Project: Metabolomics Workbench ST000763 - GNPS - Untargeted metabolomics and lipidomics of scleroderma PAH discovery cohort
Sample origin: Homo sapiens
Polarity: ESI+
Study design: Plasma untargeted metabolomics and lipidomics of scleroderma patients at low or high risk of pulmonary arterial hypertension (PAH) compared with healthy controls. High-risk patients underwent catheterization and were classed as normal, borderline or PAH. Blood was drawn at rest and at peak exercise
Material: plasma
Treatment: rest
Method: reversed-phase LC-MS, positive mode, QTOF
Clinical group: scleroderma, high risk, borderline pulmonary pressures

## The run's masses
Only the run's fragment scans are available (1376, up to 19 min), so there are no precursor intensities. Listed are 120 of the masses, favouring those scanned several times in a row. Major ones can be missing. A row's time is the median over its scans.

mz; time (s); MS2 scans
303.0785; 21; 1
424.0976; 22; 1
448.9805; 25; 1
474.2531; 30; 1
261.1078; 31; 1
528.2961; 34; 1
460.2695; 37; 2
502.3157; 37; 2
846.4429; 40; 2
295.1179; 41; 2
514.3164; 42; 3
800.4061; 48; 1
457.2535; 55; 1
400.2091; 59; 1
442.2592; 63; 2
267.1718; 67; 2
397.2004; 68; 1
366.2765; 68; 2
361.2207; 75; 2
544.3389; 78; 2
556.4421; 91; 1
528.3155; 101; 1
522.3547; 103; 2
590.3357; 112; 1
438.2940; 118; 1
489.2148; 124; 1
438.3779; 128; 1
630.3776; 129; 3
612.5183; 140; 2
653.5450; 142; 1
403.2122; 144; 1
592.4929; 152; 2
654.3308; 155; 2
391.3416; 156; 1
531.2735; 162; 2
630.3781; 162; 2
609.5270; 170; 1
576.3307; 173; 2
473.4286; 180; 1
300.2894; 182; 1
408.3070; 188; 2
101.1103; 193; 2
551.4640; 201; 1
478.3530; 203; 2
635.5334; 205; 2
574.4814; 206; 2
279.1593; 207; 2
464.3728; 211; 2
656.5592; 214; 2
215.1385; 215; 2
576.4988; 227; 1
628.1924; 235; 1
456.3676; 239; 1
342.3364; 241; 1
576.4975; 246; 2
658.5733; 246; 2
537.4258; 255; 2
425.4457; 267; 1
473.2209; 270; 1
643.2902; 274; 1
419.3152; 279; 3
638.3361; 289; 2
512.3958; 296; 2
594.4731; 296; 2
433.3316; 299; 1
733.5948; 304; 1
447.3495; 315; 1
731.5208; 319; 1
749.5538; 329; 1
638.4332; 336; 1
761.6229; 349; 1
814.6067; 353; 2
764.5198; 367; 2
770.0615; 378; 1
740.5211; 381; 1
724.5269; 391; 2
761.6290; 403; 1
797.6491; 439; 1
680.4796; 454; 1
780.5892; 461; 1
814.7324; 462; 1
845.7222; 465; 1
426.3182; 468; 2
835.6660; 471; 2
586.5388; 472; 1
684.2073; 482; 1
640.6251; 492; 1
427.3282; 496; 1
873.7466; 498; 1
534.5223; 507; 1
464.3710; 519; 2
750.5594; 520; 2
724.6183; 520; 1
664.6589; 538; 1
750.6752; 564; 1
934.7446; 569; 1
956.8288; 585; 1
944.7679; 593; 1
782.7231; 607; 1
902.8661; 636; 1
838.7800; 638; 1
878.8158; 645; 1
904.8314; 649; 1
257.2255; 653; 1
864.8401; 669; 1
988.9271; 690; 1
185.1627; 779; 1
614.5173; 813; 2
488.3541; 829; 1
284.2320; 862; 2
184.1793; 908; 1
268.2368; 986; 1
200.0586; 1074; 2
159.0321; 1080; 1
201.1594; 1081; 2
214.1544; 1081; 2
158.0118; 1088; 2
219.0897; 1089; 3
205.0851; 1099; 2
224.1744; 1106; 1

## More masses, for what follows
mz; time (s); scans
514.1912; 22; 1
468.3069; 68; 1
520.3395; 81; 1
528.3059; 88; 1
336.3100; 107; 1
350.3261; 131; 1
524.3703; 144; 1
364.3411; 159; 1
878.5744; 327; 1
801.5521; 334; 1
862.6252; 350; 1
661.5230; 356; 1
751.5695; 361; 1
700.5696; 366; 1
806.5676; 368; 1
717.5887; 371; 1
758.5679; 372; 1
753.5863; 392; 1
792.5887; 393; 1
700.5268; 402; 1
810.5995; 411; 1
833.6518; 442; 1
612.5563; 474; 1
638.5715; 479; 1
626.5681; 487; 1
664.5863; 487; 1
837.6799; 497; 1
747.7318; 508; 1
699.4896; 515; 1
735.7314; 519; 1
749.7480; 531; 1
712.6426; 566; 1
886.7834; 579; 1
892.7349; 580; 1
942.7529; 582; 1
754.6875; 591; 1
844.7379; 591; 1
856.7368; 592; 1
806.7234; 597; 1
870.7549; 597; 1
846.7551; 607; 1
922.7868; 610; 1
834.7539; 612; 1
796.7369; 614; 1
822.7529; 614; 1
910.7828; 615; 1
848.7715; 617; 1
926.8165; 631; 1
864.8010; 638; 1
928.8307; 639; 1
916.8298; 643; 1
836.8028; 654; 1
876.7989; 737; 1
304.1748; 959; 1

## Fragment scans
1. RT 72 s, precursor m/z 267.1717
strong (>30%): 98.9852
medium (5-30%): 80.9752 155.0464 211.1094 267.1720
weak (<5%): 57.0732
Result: [M+H]+ of C12H27O4P: Tributyl phosphate, CCCCOP(=O)(OCCCC)OCCCC. Confidence 0.92. Likely class: Organic phosphoric acids and derivatives.
Ranked candidates for C12H27O4P [M+H]+: Tributyl phosphate, CCCCOP(=O)(OCCCC)OCCCC, p=0.92; none of these, p=0.08
Peak formulas, by exact mass: 267.1720 C12H28O4P+ precursor; 211.1094 C8H20O4P+ (*OP(=O)(OCCCC)OCCCC); 155.0464 C4H12O4P+; 98.9852 H4O4P+

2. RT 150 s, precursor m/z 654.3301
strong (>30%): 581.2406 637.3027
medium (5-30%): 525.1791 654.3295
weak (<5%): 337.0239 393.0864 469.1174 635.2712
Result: [M+NH4]+ of C33H50O8P2; best candidate, uncertain: CC(C)(C)c1ccc(OP2(=O)OCC3(CO2)COP(=O)(Oc2ccc(C(C)(C)C)cc2C(C)(C)C)OC3)c(C(C)(C)C)c1. Confidence 0.63.
Ranked candidates for C33H50O8P2 [M+NH4]+: CC(C)(C)c1ccc(OP2(=O)OCC3(CO2)COP(=O)(Oc2ccc(C(C)(C)C)cc2C(C)(C)C)OC3)c(C(C)(C)C)c1, p=0.63; none of these, p=0.37
Peak formulas, by exact mass: 654.3295 C33H54NO8P2+ precursor; 637.3027 C33H51O8P2+ loss of NH3; 581.2406 C29H43O8P2+ loss of C4H11N; 525.1791 C25H35O8P2+; 393.0864 C15H23O8P2+

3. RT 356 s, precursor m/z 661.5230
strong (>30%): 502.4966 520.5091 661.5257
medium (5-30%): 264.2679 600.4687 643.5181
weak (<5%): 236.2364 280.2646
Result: Likely the lipid PE-Cer 34:1;O2 (C36H73N2O6P, [M+H]+). Confidence 0.73.
Peak formulas, by exact mass: 661.5257 C36H74N2O6P+ precursor; 643.5181 C36H72N2O5P+ loss of H2O; 520.5091 C34H66NO2+; 502.4966 C34H64NO+; 264.2679 C18H34N+

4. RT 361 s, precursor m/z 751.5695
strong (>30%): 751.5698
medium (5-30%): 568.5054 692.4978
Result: Lipid SM 36:2;O2 (C41H81N2O6P, [M+Na]+); chains and positions are not fixed. Confidence 0.96.
Peak formulas, by exact mass: 751.5698 C41H81N2NaO6P+ precursor; 692.4978 C38H72NNaO6P+ loss of C3H9N

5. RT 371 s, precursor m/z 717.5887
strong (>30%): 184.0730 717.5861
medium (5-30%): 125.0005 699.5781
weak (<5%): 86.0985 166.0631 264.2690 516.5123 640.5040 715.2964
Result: Level 3: SM 35:1;O2 | C40H81N2O6P | [M+H]+.
Peak formulas, by exact mass: 717.5861 C40H82N2O6P+ precursor; 699.5781 C40H80N2O5P+ loss of H2O; 184.0730 C5H15NO4P+; 125.0005 C2H6O4P+

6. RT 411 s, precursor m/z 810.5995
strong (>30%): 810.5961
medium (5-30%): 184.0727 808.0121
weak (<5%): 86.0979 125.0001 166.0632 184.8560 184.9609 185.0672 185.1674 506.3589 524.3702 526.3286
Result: [M+H]+ of PC 38:4, C46H84NO8P (rule-based lipid annotation).
Peak formulas, by exact mass: 810.5961 C46H85NO8P+ precursor; 524.3702 C26H55NO7P+; 184.0727 C5H15NO4P+; 125.0001 C2H6O4P+

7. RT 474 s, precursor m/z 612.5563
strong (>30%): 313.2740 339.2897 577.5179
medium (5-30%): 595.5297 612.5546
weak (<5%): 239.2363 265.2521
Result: DG 16:0_18:1, C37H70O5, [M+NH4]+; diacylglycerol by its class-specific fragments.
Peak formulas, by exact mass: 612.5546 C37H74NO5+ precursor; 595.5297 C37H71O5+ loss of NH3; 577.5179 C37H69O4+ loss of H2O + NH3; 339.2897 C21H39O3+; 313.2740 C19H37O3+

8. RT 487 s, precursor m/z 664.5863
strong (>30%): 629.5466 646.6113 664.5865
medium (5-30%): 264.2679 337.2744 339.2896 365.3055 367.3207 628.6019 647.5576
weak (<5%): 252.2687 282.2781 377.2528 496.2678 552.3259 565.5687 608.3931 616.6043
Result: Fragments are those of a diacylglycerol. Mass fits DG 38:3, C41H74O5, as [M+NH4]+.
Peak formulas, by exact mass: 664.5865 C41H78NO5+ precursor; 647.5576 C41H75O5+ loss of NH3; 629.5466 C41H73O4+ loss of H2O + NH3; 367.3207 C23H43O3+; 365.3055 C23H41O3+; 339.2896 C21H39O3+; 337.2744 C21H37O3+; 264.2679 C18H34N+

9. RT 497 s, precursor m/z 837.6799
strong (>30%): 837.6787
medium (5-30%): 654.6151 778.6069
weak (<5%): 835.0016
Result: Lipid SM 42:1;O2 (C47H95N2O6P, [M+Na]+); chains and positions are not fixed. Confidence 0.94.
Peak formulas, by exact mass: 837.6787 C47H95N2NaO6P+ precursor; 778.6069 C44H86NNaO6P+ loss of C3H9N

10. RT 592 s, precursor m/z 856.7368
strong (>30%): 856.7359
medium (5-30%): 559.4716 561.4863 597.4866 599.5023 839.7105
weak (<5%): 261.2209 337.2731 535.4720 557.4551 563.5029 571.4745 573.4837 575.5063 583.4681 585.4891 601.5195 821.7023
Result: triacylglycerol; TG 51:5; C54H94O6; [M+NH4]+.
Peak formulas, by exact mass: 856.7359 C54H98NO6+ precursor; 839.7105 C54H95O6+ loss of NH3; 821.7023 C54H93O5+ loss of H2O + NH3; 601.5195 C39H69O4+; 599.5023 C39H67O4+; 597.4866 C39H65O4+; 585.4891 C38H65O4+; 575.5063 C37H67O4+; 571.4745 C37H63O4+; 563.5029 C36H67O4+; 561.4863 C36H65O4+; 559.4716 C36H63O4+; 557.4551 C36H61O4+; 535.4720 C34H63O4+; 337.2731 C21H37O3+; 261.2209 C18H29O+

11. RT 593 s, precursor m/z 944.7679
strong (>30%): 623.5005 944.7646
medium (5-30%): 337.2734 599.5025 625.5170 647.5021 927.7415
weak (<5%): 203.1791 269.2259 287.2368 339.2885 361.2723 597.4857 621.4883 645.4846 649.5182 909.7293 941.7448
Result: triacylglycerol; TG 58:10; C61H98O6; [M+NH4]+.
Peak formulas, by exact mass: 944.7646 C61H102NO6+ precursor; 927.7415 C61H99O6+ loss of NH3; 649.5182 C43H69O4+; 647.5021 C43H67O4+; 645.4846 C43H65O4+; 625.5170 C41H69O4+; 623.5005 C41H67O4+; 621.4883 C41H65O4+; 599.5025 C39H67O4+; 597.4857 C39H65O4+; 361.2723 C23H37O3+; 339.2885 C21H39O3+; 337.2734 C21H37O3+; 287.2368 C20H31O+; 269.2259 C20H29+; 203.1791 C15H23+

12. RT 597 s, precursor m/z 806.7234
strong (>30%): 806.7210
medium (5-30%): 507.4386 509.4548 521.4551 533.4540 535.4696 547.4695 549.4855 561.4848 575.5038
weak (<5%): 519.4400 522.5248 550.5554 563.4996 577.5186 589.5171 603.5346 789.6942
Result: Lipid: TG 47:2 (C50H92O6, [M+NH4]+).
Peak formulas, by exact mass: 806.7210 C50H96NO6+ precursor; 789.6942 C50H93O6+ loss of NH3; 603.5346 C39H71O4+; 589.5171 C38H69O4+; 577.5186 C37H69O4+; 575.5038 C37H67O4+; 561.4848 C36H65O4+; 550.5554 C36H72NO2+; 549.4855 C35H65O4+; 547.4695 C35H63O4+; 535.4696 C34H63O4+; 533.4540 C34H61O4+; 522.5248 C34H68NO2+; 521.4551 C33H61O4+; 519.4400 C33H59O4+; 509.4548 C32H61O4+; 507.4386 C32H59O4+

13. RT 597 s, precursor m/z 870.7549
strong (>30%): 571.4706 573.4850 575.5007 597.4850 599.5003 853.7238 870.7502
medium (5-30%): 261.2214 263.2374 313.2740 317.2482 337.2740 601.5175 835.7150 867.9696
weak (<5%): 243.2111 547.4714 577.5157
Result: triacylglycerol; TG 52:5; C55H96O6; [M+NH4]+.
Peak formulas, by exact mass: 870.7502 C55H100NO6+ precursor; 853.7238 C55H97O6+ loss of NH3; 835.7150 C55H95O5+ loss of H2O + NH3; 601.5175 C39H69O4+; 599.5003 C39H67O4+; 597.4850 C39H65O4+; 577.5157 C37H69O4+; 575.5007 C37H67O4+; 573.4850 C37H65O4+; 571.4706 C37H63O4+; 547.4714 C35H63O4+; 337.2740 C21H37O3+; 317.2482 C21H33O2+; 313.2740 C19H37O3+; 263.2374 C18H31O+; 261.2214 C18H29O+; 243.2111 C18H27+

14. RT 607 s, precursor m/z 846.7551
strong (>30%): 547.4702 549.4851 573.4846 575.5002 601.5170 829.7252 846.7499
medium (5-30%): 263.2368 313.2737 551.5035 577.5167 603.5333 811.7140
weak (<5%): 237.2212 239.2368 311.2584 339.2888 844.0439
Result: triacylglycerol; TG 50:3; C53H96O6; [M+NH4]+.
Peak formulas, by exact mass: 846.7499 C53H100NO6+ precursor; 829.7252 C53H97O6+ loss of NH3; 811.7140 C53H95O5+ loss of H2O + NH3; 603.5333 C39H71O4+; 601.5170 C39H69O4+; 577.5167 C37H69O4+; 575.5002 C37H67O4+; 573.4846 C37H65O4+; 551.5035 C35H67O4+; 549.4851 C35H65O4+; 547.4702 C35H63O4+; 313.2737 C19H37O3+; 263.2368 C18H31O+

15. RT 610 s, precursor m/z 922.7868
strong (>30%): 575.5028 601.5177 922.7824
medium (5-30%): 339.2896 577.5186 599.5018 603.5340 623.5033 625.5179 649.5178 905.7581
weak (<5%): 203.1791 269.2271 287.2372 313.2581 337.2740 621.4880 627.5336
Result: Lipid: TG 56:7 (C59H100O6, [M+NH4]+).
Peak formulas, by exact mass: 922.7824 C59H104NO6+ precursor; 905.7581 C59H101O6+ loss of NH3; 649.5178 C43H69O4+; 627.5336 C41H71O4+; 625.5179 C41H69O4+; 623.5033 C41H67O4+; 621.4880 C41H65O4+; 603.5340 C39H71O4+; 601.5177 C39H69O4+; 599.5018 C39H67O4+; 577.5186 C37H69O4+; 575.5028 C37H67O4+; 339.2896 C21H39O3+; 337.2740 C21H37O3+; 287.2372 C20H31O+; 269.2271 C20H29+; 203.1791 C15H23+

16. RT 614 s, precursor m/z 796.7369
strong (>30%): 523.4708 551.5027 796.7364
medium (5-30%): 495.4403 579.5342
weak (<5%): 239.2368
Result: triacylglycerol; TG 46:0; C49H94O6; [M+NH4]+.
Peak formulas, by exact mass: 796.7364 C49H98NO6+ precursor; 579.5342 C37H71O4+; 551.5027 C35H67O4+; 523.4708 C33H63O4+; 495.4403 C31H59O4+

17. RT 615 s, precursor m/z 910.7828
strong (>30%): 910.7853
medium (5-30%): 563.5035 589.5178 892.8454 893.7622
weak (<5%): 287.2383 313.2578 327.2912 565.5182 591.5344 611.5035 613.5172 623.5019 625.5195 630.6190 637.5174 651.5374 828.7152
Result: Lipid: TG 55:6 (C58H100O6, [M+NH4]+).
Peak formulas, by exact mass: 910.7853 C58H104NO6+ precursor; 893.7622 C58H101O6+ loss of NH3; 828.7152 C53H96O6+•; 651.5374 C43H71O4+; 637.5174 C42H69O4+; 630.6190 C42H80NO2+; 625.5195 C41H69O4+; 623.5019 C41H67O4+; 613.5172 C40H69O4+; 611.5035 C40H67O4+; 591.5344 C38H71O4+; 589.5178 C38H69O4+; 565.5182 C36H69O4+; 563.5035 C36H67O4+; 327.2912 C20H39O3+; 287.2383 C20H31O+

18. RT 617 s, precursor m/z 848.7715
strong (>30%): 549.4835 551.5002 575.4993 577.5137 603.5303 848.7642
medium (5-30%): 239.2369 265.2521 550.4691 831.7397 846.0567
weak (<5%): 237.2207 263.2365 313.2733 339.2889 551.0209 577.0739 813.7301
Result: [M+NH4]+ of TG 50:2, C53H98O6 (rule-based lipid annotation).
Peak formulas, by exact mass: 848.7642 C53H102NO6+ precursor; 831.7397 C53H99O6+ loss of NH3; 551.5002 C35H67O4+; 313.2733 C19H37O3+; 265.2521 C18H33O+; 239.2369 C16H31O+

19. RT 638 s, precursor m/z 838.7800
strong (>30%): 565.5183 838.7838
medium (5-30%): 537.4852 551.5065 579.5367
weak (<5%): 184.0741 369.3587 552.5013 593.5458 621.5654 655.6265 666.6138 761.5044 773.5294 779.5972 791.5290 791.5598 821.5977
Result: [M+NH4]+ of TG 49:0, C52H100O6 (rule-based lipid annotation).
Peak formulas, by exact mass: 838.7838 C52H104NO6+ precursor; 579.5367 C37H71O4+; 565.5183 C36H69O4+; 551.5065 C35H67O4+; 537.4852 C34H65O4+

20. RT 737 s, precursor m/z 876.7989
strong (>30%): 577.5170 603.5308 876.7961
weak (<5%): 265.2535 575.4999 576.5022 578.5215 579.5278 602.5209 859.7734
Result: [M+NH4]+ of TG 52:2, C55H102O6 (rule-based lipid annotation).
Peak formulas, by exact mass: 876.7961 C55H106NO6+ precursor; 603.5308 C39H71O4+; 577.5170 C37H69O4+

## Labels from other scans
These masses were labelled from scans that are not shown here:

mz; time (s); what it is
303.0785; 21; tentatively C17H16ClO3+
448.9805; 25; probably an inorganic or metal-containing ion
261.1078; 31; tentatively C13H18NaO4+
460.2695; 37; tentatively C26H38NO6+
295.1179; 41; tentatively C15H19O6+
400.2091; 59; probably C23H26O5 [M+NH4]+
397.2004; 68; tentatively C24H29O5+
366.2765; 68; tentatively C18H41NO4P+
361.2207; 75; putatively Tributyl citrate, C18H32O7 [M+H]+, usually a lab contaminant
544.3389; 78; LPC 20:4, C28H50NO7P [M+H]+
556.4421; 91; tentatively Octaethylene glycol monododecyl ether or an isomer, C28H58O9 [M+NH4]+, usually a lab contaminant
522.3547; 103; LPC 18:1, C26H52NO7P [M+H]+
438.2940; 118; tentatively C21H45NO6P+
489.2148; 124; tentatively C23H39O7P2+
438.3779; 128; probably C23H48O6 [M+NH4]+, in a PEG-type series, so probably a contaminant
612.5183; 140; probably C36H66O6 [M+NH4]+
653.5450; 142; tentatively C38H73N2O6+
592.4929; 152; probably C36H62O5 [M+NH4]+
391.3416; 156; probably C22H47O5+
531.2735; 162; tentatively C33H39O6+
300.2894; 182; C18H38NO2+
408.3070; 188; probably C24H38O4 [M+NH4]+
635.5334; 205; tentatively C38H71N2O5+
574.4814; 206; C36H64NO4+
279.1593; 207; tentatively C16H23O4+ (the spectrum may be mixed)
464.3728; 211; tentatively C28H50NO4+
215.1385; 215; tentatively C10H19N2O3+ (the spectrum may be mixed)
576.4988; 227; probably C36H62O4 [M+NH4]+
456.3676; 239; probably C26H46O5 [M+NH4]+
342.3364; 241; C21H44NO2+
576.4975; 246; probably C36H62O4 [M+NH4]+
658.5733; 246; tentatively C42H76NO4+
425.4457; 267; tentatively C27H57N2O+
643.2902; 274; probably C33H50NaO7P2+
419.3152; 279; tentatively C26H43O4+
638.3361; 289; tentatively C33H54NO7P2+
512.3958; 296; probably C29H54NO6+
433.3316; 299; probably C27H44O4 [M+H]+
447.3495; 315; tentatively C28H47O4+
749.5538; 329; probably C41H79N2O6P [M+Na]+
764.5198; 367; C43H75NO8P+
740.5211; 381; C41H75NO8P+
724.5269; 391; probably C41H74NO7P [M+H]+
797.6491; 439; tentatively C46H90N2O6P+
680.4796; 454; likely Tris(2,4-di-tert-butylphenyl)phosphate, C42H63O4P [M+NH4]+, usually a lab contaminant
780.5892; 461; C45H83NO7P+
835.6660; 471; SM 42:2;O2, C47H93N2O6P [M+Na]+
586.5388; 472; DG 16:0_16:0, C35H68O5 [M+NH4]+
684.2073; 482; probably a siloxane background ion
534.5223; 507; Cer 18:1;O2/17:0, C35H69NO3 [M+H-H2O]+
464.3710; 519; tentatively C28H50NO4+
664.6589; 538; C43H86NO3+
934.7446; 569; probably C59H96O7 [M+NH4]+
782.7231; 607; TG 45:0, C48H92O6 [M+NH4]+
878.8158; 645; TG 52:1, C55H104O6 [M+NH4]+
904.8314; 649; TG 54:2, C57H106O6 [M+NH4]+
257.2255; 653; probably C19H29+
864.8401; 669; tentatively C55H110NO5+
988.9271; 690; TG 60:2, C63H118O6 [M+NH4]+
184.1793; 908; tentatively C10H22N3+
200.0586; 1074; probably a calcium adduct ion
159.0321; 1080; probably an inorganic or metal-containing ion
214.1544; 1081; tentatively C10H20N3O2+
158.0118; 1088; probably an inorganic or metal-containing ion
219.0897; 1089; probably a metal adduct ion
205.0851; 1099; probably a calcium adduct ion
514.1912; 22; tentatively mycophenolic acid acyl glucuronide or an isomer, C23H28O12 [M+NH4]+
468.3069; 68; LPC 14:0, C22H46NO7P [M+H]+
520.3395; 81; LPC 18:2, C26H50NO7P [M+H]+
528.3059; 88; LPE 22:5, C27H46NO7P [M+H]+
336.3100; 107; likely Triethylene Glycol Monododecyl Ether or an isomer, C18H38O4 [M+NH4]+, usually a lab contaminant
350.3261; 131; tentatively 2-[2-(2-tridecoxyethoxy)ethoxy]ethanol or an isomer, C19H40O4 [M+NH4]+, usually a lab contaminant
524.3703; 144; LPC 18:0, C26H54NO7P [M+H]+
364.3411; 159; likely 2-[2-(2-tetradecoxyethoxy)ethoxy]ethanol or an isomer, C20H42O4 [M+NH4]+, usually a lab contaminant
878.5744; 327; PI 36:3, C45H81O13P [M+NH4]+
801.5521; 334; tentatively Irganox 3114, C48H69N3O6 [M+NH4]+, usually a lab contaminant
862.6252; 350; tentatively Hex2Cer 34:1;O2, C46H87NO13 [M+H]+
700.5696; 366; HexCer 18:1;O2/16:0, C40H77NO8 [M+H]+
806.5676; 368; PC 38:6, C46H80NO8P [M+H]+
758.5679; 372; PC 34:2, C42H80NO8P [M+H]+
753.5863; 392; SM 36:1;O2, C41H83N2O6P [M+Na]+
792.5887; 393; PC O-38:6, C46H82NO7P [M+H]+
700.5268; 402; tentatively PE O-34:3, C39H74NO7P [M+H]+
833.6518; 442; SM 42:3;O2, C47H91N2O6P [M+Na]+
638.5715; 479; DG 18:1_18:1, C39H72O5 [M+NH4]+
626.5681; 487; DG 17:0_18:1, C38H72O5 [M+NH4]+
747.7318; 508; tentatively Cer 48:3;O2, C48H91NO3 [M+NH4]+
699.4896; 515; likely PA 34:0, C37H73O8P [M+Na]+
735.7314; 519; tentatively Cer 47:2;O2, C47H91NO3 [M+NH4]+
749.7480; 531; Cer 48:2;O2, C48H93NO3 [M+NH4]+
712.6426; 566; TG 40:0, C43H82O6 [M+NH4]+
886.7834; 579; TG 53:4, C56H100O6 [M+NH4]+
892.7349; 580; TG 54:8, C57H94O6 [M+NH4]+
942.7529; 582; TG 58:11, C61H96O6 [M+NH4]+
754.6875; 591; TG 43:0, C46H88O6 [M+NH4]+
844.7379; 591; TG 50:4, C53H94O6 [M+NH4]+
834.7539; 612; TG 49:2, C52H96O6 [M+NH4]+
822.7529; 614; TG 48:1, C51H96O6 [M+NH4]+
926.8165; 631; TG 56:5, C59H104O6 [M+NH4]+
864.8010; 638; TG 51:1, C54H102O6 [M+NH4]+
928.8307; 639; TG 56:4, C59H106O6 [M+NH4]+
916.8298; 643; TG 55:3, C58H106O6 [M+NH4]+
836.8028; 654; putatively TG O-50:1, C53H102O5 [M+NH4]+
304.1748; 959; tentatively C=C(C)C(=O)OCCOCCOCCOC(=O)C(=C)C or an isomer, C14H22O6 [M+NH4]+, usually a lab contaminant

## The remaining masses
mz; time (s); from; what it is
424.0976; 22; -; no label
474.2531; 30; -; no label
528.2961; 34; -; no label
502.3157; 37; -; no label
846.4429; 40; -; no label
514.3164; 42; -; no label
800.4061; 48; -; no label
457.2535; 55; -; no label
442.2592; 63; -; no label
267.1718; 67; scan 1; Tributyl phosphate, C12H27O4P [M+H]+, usually a lab contaminant
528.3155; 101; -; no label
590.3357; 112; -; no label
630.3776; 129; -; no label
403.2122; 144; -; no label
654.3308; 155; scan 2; tentatively CC(C)(C)c1ccc(OP2(=O)OCC3(CO2)COP(=O)(Oc2ccc(C(C)(C)C)cc2C(C)(C)C)OC3)c(C(C)(C)C)c1, C33H50O8P2 [M+NH4]+, usually a lab contaminant
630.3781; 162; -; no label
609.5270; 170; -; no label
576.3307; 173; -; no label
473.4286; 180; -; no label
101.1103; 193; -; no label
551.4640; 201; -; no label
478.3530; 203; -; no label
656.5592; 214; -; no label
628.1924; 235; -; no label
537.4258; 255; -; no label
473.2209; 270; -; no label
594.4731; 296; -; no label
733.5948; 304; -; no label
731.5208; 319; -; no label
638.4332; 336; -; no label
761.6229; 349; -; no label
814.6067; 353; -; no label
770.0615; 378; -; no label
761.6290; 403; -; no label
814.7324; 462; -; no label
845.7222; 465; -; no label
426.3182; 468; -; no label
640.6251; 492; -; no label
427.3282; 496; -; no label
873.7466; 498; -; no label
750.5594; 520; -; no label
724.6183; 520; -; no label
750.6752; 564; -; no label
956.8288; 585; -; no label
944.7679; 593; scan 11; TG 58:10, C61H98O6 [M+NH4]+
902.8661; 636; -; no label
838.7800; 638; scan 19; TG 49:0, C52H100O6 [M+NH4]+
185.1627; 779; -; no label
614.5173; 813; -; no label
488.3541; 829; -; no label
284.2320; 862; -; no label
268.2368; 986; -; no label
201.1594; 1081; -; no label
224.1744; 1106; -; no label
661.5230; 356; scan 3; likely PE-Cer 34:1;O2, C36H73N2O6P [M+H]+
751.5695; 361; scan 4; SM 36:2;O2, C41H81N2O6P [M+Na]+
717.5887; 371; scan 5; SM 35:1;O2, C40H81N2O6P [M+H]+
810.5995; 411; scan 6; PC 38:4, C46H84NO8P [M+H]+
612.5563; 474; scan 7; DG 16:0_18:1, C37H70O5 [M+NH4]+
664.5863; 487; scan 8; DG 38:3, C41H74O5 [M+NH4]+
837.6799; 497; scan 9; SM 42:1;O2, C47H95N2O6P [M+Na]+
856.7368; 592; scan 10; TG 51:5, C54H94O6 [M+NH4]+
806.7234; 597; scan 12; TG 47:2, C50H92O6 [M+NH4]+
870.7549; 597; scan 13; TG 52:5, C55H96O6 [M+NH4]+
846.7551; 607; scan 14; TG 50:3, C53H96O6 [M+NH4]+
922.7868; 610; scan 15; TG 56:7, C59H100O6 [M+NH4]+
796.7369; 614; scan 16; TG 46:0, C49H94O6 [M+NH4]+
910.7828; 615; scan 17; TG 55:6, C58H100O6 [M+NH4]+
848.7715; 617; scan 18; TG 50:2, C53H98O6 [M+NH4]+
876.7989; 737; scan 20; TG 52:2, C55H102O6 [M+NH4]+

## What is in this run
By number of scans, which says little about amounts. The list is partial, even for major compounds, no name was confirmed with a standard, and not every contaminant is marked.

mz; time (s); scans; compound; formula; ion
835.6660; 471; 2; SM 42:2;O2; C47H93N2O6P; [M+Na]+
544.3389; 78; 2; LPC 20:4; C28H50NO7P; [M+H]+
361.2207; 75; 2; putatively Tributyl citrate, usually a lab contaminant; C18H32O7; [M+H]+
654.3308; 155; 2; tentatively CC(C)(C)c1ccc(OP2(=O)OCC3(CO2)COP(=O)(Oc2ccc(C(C)(C)C)cc2C(C)(C)C)OC3)c(C(C)(C)C)c1, usually a lab contaminant; C33H50O8P2; [M+NH4]+
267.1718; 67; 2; Tributyl phosphate, usually a lab contaminant; C12H27O4P; [M+H]+
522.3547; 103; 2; LPC 18:1; C26H52NO7P; [M+H]+
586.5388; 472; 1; DG 16:0_16:0; C35H68O5; [M+NH4]+
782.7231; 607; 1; TG 45:0; C48H92O6; [M+NH4]+
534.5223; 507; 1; Cer 18:1;O2/17:0; C35H69NO3; [M+H-H2O]+
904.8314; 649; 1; TG 54:2; C57H106O6; [M+NH4]+
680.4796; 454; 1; likely Tris(2,4-di-tert-butylphenyl)phosphate, usually a lab contaminant; C42H63O4P; [M+NH4]+
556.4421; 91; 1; tentatively Octaethylene glycol monododecyl ether or an isomer, usually a lab contaminant; C28H58O9; [M+NH4]+
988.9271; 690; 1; TG 60:2; C63H118O6; [M+NH4]+
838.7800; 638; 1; TG 49:0; C52H100O6; [M+NH4]+
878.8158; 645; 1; TG 52:1; C55H104O6; [M+NH4]+
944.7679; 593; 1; TG 58:10; C61H98O6; [M+NH4]+
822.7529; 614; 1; TG 48:1; C51H96O6; [M+NH4]+
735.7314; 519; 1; tentatively Cer 47:2;O2; C47H91NO3; [M+NH4]+
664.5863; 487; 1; DG 38:3; C41H74O5; [M+NH4]+
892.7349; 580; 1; TG 54:8; C57H94O6; [M+NH4]+
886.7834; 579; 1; TG 53:4; C56H100O6; [M+NH4]+
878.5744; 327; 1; PI 36:3; C45H81O13P; [M+NH4]+
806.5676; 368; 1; PC 38:6; C46H80NO8P; [M+H]+
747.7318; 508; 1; tentatively Cer 48:3;O2; C48H91NO3; [M+NH4]+
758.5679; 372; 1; PC 34:2; C42H80NO8P; [M+H]+
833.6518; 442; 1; SM 42:3;O2; C47H91N2O6P; [M+Na]+
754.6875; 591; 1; TG 43:0; C46H88O6; [M+NH4]+
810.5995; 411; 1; PC 38:4; C46H84NO8P; [M+H]+
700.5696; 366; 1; HexCer 18:1;O2/16:0; C40H77NO8; [M+H]+
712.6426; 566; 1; TG 40:0; C43H82O6; [M+NH4]+
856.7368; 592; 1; TG 51:5; C54H94O6; [M+NH4]+
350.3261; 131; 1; tentatively 2-[2-(2-tridecoxyethoxy)ethoxy]ethanol or an isomer, usually a lab contaminant; C19H40O4; [M+NH4]+
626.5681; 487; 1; DG 17:0_18:1; C38H72O5; [M+NH4]+
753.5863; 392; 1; SM 36:1;O2; C41H83N2O6P; [M+Na]+
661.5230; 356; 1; likely PE-Cer 34:1;O2; C36H73N2O6P; [M+H]+
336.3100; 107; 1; likely Triethylene Glycol Monododecyl Ether or an isomer, usually a lab contaminant; C18H38O4; [M+NH4]+
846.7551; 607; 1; TG 50:3; C53H96O6; [M+NH4]+
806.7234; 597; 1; TG 47:2; C50H92O6; [M+NH4]+
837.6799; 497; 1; SM 42:1;O2; C47H95N2O6P; [M+Na]+
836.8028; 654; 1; putatively TG O-50:1; C53H102O5; [M+NH4]+
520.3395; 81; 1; LPC 18:2; C26H50NO7P; [M+H]+
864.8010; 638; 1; TG 51:1; C54H102O6; [M+NH4]+
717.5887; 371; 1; SM 35:1;O2; C40H81N2O6P; [M+H]+
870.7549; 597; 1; TG 52:5; C55H96O6; [M+NH4]+
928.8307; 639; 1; TG 56:4; C59H106O6; [M+NH4]+
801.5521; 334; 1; tentatively Irganox 3114, usually a lab contaminant; C48H69N3O6; [M+NH4]+
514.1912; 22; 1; tentatively mycophenolic acid acyl glucuronide or an isomer; C23H28O12; [M+NH4]+
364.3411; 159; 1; likely 2-[2-(2-tetradecoxyethoxy)ethoxy]ethanol or an isomer, usually a lab contaminant; C20H42O4; [M+NH4]+
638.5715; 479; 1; DG 18:1_18:1; C39H72O5; [M+NH4]+
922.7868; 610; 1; TG 56:7; C59H100O6; [M+NH4]+
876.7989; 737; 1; TG 52:2; C55H102O6; [M+NH4]+
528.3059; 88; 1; LPE 22:5; C27H46NO7P; [M+H]+
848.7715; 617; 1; TG 50:2; C53H98O6; [M+NH4]+
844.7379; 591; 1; TG 50:4; C53H94O6; [M+NH4]+
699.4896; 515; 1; likely PA 34:0; C37H73O8P; [M+Na]+
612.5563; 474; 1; DG 16:0_18:1; C37H70O5; [M+NH4]+
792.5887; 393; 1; PC O-38:6; C46H82NO7P; [M+H]+
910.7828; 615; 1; TG 55:6; C58H100O6; [M+NH4]+
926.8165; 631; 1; TG 56:5; C59H104O6; [M+NH4]+
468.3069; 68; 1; LPC 14:0; C22H46NO7P; [M+H]+
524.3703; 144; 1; LPC 18:0; C26H54NO7P; [M+H]+
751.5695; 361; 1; SM 36:2;O2; C41H81N2O6P; [M+Na]+
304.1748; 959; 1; tentatively C=C(C)C(=O)OCCOCCOCCOC(=O)C(=C)C or an isomer, usually a lab contaminant; C14H22O6; [M+NH4]+
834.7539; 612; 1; TG 49:2; C52H96O6; [M+NH4]+
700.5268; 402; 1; tentatively PE O-34:3; C39H74NO7P; [M+H]+
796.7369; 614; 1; TG 46:0; C49H94O6; [M+NH4]+
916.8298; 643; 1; TG 55:3; C58H106O6; [M+NH4]+
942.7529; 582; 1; TG 58:11; C61H96O6; [M+NH4]+
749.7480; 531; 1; Cer 48:2;O2; C48H93NO3; [M+NH4]+
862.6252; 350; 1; tentatively Hex2Cer 34:1;O2; C46H87NO13; [M+H]+